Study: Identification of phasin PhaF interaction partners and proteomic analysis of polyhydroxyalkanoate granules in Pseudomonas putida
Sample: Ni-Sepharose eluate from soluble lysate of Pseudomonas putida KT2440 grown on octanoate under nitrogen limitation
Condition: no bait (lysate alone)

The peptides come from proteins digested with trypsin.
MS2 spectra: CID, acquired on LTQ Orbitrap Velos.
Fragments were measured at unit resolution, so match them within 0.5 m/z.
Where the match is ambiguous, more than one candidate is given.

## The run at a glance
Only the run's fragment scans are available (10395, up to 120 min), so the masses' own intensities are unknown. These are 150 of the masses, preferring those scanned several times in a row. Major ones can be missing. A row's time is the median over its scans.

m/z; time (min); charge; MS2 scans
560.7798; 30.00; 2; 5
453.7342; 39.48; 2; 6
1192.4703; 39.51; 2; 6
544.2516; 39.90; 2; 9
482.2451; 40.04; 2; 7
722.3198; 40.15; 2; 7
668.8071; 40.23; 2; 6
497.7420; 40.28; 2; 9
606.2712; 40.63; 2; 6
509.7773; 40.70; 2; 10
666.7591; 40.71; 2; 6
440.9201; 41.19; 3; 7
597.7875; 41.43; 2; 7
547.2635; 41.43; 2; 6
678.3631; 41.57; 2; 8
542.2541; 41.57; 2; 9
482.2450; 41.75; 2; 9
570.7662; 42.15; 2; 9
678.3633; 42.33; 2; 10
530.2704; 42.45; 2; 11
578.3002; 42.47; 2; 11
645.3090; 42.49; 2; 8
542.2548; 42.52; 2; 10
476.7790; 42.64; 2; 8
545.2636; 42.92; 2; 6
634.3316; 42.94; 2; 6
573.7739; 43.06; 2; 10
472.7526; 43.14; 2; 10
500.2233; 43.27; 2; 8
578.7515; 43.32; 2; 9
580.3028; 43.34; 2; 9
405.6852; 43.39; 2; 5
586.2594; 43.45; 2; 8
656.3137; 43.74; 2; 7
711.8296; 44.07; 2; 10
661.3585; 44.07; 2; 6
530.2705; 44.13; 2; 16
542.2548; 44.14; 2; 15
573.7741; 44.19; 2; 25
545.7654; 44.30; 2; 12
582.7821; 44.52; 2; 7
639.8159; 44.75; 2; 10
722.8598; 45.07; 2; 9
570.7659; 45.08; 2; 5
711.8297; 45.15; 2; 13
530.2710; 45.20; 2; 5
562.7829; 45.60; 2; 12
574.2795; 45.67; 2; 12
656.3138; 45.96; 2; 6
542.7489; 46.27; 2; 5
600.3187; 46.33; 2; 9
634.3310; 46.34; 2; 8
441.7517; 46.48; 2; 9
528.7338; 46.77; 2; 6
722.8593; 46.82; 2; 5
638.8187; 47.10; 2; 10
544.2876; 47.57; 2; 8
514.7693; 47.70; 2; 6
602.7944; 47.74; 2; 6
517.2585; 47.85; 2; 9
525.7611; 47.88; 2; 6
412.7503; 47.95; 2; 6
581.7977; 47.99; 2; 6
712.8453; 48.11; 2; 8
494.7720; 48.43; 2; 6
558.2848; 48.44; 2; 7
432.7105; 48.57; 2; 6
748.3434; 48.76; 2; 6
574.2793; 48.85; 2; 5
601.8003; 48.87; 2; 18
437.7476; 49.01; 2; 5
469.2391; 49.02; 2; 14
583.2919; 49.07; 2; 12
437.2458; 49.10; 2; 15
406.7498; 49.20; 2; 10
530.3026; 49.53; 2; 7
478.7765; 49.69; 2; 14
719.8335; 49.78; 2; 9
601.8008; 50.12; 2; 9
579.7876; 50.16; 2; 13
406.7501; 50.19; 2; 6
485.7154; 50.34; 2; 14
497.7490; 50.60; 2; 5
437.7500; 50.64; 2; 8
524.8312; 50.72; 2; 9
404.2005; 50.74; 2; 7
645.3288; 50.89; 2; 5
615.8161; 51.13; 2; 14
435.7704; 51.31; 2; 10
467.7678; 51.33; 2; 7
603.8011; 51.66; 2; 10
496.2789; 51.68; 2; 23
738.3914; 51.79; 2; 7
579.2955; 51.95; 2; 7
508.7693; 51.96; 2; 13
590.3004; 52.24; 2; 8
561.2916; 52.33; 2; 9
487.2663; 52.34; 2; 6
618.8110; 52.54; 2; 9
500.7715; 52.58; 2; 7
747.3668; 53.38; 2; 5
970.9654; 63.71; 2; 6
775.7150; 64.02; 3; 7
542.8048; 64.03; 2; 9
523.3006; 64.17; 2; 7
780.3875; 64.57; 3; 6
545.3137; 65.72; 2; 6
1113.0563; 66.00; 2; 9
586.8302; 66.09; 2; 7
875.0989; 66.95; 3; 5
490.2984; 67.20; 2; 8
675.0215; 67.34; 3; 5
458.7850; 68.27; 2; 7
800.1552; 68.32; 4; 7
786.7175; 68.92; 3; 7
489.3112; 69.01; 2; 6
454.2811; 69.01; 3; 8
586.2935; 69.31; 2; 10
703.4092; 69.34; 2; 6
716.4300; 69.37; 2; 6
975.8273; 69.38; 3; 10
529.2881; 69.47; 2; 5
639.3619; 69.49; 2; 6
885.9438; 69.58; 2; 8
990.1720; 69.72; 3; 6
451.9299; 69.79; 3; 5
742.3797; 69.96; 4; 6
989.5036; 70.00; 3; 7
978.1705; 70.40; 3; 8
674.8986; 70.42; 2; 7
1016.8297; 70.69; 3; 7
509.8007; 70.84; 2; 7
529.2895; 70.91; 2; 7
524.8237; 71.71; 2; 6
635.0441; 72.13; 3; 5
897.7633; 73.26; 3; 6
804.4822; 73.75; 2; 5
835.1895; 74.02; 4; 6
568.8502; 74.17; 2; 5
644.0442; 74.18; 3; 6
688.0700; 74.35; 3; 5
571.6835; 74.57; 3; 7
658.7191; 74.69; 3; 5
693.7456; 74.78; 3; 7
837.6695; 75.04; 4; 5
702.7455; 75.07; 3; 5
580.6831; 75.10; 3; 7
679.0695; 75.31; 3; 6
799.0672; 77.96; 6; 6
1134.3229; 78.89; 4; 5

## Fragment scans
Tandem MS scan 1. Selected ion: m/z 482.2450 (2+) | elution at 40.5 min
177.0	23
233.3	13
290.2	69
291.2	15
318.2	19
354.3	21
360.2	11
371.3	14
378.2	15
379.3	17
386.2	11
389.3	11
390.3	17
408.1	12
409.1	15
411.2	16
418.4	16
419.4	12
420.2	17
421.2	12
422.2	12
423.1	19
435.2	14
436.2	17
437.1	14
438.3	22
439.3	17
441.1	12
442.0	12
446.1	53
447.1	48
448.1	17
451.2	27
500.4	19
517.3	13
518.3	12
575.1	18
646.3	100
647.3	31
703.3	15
Peptide: [Carbamidomethyl]-FLEQQNK
Match confidence: likely, 65%
Other candidates: another sequence or form (long shot, 35%)
Source protein: Keratin, type II cytoskeletal 5 (KRT5, P13647, Homo sapiens) (or a close relative), a common contaminant, if the peptide is right
Ion assignments:
389.3: y3
517.3: y4
646.3: y5
318.2: b2
575.1: b4
703.3: b5
177.0: a1
290.2: a2
647.3: y5 13C

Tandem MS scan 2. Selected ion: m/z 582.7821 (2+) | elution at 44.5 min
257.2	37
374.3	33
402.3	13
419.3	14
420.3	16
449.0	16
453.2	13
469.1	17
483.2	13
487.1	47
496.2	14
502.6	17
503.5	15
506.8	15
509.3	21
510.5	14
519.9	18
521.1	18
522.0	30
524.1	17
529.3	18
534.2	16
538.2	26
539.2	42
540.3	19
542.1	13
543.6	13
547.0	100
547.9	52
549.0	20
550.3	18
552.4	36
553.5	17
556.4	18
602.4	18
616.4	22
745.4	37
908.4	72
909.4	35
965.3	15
Peptide: [Carbamidomethyl]-AQYEEIAQR
Match confidence: toss-up, 45%
Other candidates: another sequence or form (toss-up, 55%)
Source protein: Keratin, type II cytoskeletal 2 epidermal (KRT2, P35908, Homo sapiens) (or a close relative), a common contaminant, if the peptide is right
Ion assignments:
374.3: y3
487.1: y4
616.4: y5
745.4: y6
908.4: y7
257.2: b2
420.3: b3
402.3: b3-H2O
909.4: y7 13C

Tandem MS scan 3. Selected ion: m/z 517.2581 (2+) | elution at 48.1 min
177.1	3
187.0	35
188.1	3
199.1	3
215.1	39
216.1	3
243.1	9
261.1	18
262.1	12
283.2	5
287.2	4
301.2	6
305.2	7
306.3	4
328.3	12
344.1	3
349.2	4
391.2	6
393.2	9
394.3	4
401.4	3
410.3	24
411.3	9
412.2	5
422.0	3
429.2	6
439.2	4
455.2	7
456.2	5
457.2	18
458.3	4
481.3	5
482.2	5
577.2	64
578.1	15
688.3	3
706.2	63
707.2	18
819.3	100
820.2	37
Peptide: TLLEGEESR
Match confidence: near certain, 98%
Other candidates: n/a
Source protein: Keratin, type II cytoskeletal 1 (KRT1, P04264, Homo sapiens) (or a close relative), a common contaminant
Ion assignments:
262.1: y2
391.2: y3
577.2: y5
706.2: y6
819.3: y7
410.3: y7^2
215.1: b2
328.3: b3
457.2: b4
688.3: y6-H2O
439.2: b4-H2O
187.0: a2
429.2: a4
458.3: b4 13C
578.1: y5 13C
707.2: y6 13C
820.2: y7 13C

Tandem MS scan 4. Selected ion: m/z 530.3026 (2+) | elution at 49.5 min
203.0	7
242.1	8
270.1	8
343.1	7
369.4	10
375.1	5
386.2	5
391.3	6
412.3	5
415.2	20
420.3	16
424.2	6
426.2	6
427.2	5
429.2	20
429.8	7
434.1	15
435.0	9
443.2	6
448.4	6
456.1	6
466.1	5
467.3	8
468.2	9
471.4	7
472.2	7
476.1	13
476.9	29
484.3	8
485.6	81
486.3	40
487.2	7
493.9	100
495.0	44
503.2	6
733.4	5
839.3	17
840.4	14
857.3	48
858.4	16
Peptide: [Carbamidomethyl]-LVVSTQTALA
Match confidence: likely, 70%
Other candidates: another sequence or form (long shot, 30%)
Source protein: Albumin (ALB, P02769, Bos taurus), a common contaminant, if the peptide is right
Ion assignments:
203.0: y2
375.1: y4
503.2: y5
270.1: b2
369.4: b3
456.1: b4
857.3: b8
839.3: b8-H2O
242.1: a2
858.4: b8 13C

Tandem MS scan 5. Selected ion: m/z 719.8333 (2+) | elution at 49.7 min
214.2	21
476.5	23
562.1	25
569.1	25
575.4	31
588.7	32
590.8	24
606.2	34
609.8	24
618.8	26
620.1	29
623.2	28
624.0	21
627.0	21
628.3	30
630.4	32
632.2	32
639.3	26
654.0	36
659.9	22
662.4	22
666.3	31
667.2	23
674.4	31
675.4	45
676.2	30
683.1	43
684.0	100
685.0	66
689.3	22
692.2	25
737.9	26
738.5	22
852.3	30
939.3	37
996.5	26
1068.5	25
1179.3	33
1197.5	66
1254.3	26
Peptide: ALE[Carbamidomethyl]ESNYELEGK
Match confidence: long shot, 35%
Other candidates: [Carbamidomethyl]-ALEESNYELEGK (long shot, 20%); another sequence or form (toss-up, 45%)
Source protein: Keratin, type I cytoskeletal 10 (KRT10, P13645, Homo sapiens) (or a close relative), a common contaminant, if the peptide is right
Ion assignments for the first candidate:
575.4: y5
738.5: y6
852.3: y7
939.3: y8
1068.5: y9
1254.3: y10
628.3: y10^2
618.8: y10-H2O^2
569.1: b5-H2O

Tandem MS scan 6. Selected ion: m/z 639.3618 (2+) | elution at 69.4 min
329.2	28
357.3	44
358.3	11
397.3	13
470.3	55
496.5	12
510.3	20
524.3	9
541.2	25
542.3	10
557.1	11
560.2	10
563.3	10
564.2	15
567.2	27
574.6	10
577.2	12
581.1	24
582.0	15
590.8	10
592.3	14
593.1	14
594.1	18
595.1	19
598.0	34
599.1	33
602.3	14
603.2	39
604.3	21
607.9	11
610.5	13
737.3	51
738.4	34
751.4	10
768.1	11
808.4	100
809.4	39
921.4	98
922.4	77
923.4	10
Peptide: [Carbamidomethyl]-IWLAGLGIYSK
Match confidence: likely, 65%
Other candidates: another sequence or form (long shot, 35%)
Source protein: Polyhydroxyalkanoate granule-associated protein GA2 (PP_5007, Q88D21), if the peptide is right
Ion assignments:
510.3: y4
567.2: y5
737.3: y7
808.4: y8
921.4: y9
470.3: b3
541.2: b4
329.2: a2
542.3: b4 13C
809.4: y8 13C

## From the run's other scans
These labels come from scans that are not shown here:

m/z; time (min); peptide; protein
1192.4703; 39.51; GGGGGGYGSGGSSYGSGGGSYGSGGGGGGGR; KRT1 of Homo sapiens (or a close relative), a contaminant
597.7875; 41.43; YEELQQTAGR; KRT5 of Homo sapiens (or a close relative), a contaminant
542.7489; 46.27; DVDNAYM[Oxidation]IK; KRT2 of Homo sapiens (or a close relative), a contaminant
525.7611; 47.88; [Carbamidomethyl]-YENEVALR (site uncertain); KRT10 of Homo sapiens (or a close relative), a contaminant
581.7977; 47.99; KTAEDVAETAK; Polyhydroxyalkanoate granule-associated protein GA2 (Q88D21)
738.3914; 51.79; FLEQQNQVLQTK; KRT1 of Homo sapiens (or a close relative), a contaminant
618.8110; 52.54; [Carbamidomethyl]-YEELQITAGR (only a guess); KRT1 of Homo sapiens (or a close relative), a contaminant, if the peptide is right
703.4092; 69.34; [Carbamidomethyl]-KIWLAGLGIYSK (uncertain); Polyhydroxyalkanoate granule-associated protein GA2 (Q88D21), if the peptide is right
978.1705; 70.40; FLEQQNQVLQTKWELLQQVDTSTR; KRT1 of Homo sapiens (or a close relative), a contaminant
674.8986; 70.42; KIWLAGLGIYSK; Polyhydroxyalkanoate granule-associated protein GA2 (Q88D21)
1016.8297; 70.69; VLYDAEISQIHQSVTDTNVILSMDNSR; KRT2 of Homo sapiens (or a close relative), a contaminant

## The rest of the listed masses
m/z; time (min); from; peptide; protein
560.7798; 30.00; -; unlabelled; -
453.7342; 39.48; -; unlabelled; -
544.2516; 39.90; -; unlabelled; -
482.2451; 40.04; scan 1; [Carbamidomethyl]-FLEQQNK (uncertain); KRT5 of Homo sapiens (or a close relative), a contaminant, if the peptide is right
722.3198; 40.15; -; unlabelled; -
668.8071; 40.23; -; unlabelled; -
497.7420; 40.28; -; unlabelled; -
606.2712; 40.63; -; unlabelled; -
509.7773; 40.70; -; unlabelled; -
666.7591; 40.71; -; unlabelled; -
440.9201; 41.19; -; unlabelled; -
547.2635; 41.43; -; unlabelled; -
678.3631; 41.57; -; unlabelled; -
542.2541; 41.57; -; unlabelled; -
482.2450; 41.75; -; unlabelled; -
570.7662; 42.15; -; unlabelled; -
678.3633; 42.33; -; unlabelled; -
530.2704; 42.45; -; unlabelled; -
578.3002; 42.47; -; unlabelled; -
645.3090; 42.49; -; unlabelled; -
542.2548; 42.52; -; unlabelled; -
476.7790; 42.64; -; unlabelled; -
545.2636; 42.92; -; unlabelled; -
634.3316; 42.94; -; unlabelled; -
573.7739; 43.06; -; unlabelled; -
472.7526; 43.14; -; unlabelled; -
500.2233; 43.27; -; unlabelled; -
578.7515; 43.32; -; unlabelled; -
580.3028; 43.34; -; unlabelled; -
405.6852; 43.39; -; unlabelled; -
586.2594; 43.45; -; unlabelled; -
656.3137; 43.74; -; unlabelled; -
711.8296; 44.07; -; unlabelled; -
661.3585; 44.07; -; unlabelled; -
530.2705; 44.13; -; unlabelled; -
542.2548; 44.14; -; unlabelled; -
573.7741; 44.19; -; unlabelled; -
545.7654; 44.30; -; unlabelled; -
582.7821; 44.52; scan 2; [Carbamidomethyl]-AQYEEIAQR (only a guess); KRT2 of Homo sapiens (or a close relative), a contaminant, if the peptide is right
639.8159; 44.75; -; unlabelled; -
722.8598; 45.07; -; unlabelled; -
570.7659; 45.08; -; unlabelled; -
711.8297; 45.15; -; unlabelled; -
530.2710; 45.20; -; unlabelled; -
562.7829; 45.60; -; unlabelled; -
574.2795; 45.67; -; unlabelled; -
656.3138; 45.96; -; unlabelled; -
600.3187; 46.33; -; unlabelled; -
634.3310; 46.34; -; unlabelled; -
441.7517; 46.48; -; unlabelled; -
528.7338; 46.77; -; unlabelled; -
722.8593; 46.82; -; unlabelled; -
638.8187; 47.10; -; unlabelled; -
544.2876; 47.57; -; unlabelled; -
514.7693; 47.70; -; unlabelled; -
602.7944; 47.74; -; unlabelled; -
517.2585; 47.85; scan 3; TLLEGEESR; KRT1 of Homo sapiens (or a close relative), a contaminant
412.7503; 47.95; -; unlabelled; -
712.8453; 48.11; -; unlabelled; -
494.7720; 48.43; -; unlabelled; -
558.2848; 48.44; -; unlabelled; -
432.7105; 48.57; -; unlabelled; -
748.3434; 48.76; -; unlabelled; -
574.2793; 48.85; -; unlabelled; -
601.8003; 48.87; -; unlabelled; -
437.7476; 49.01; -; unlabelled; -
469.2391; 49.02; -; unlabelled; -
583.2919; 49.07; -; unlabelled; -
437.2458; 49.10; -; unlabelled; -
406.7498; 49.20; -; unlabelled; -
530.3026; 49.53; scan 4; [Carbamidomethyl]-LVVSTQTALA (uncertain); ALB of Bos taurus, a contaminant, if the peptide is right
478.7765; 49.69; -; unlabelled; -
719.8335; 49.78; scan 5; ALE[Carbamidomethyl]ESNYELEGK (only a guess); KRT10 of Homo sapiens (or a close relative), a contaminant, if the peptide is right
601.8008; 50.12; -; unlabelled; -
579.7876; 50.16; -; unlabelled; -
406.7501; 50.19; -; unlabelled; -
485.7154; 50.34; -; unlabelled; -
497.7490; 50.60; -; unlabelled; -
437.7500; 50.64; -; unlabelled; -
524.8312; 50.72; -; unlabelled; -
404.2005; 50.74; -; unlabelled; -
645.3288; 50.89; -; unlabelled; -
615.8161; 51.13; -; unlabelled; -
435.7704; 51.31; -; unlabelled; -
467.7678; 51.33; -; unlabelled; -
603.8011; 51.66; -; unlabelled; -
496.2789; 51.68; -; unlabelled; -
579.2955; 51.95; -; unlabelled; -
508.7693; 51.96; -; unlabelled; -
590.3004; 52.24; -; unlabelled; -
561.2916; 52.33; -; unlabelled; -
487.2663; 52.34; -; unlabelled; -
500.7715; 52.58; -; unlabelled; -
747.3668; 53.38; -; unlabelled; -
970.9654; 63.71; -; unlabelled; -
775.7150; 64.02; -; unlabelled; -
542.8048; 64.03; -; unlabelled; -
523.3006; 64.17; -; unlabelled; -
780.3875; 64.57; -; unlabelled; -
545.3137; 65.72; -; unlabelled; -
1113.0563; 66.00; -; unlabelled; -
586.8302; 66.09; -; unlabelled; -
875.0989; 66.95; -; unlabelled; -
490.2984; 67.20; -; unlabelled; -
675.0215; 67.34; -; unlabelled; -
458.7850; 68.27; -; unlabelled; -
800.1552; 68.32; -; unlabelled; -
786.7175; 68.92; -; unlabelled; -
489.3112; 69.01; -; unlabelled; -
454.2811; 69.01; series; probably a PEG-type polymer or detergent, one of a series 44.026 Da apart in neutral mass; -
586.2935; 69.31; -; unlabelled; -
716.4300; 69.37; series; probably a PEG-type polymer or detergent, one of a series 44.026 Da apart in neutral mass; -
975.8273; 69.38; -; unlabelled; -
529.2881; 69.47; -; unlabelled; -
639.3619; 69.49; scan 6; [Carbamidomethyl]-IWLAGLGIYSK (uncertain); Polyhydroxyalkanoate granule-associated protein GA2 (Q88D21), if the peptide is right
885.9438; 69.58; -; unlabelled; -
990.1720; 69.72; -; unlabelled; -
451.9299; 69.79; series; probably a PEG-type polymer or detergent, one of a series 44.026 Da apart in neutral mass; -
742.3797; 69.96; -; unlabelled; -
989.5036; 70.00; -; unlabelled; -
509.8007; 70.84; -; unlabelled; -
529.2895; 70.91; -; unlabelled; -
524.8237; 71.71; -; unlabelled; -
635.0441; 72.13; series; probably a PEG-type polymer or detergent, one of a series 44.026 Da apart in neutral mass; -
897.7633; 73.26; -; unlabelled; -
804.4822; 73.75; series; probably a PEG-type polymer or detergent, one of a series 44.026 Da apart in neutral mass; -
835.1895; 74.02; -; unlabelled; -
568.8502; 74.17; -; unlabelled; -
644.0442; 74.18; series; probably a PEG-type polymer or detergent, one of a series 44.026 Da apart in neutral mass; -
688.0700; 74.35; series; probably a PEG-type polymer or detergent, one of a series 44.026 Da apart in neutral mass; -
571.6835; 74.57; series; probably a PEG-type polymer or detergent, one of a series 44.026 Da apart in neutral mass; -
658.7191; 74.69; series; probably a PEG-type polymer or detergent, one of a series 44.026 Da apart in neutral mass; -
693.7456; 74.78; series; probably a PEG-type polymer or detergent, one of a series 44.026 Da apart in neutral mass; -
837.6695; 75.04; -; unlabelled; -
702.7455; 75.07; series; probably a PEG-type polymer or detergent, one of a series 44.026 Da apart in neutral mass; -
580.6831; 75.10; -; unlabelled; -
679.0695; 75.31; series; probably a PEG-type polymer or detergent, one of a series 44.026 Da apart in neutral mass; -
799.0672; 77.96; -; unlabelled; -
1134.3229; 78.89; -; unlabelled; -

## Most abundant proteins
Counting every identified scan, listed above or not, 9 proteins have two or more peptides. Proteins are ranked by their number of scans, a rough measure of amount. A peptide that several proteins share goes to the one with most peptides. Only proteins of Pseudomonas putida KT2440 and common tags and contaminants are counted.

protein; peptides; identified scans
Keratin, type II cytoskeletal 1 (KRT1, P04264, Homo sapiens), a common contaminant; 19; 95
Keratin, type I cytoskeletal 10 (KRT10, P13645, Homo sapiens), a common contaminant; 17; 65
Keratin, type II cytoskeletal 2 epidermal (KRT2, P35908, Homo sapiens), a common contaminant; 15; 64
Polyhydroxyalkanoate granule-associated protein GA2 (PP_5007, Q88D21); 9; 46
Trypsin (P00761, Sus scrofa), a common contaminant; 6; 29
Keratin, type I cytoskeletal 9 (KRT9, P35527, Homo sapiens), a common contaminant; 7; 23
Keratin, type II cytoskeletal 5 (KRT5, P13647, Homo sapiens), a common contaminant; 3; 17
Keratin, type I cytoskeletal 14 (KRT14, P02533, Homo sapiens), a common contaminant; 2; 3
Albumin (ALB, P02769, Bos taurus), a common contaminant; 2; 2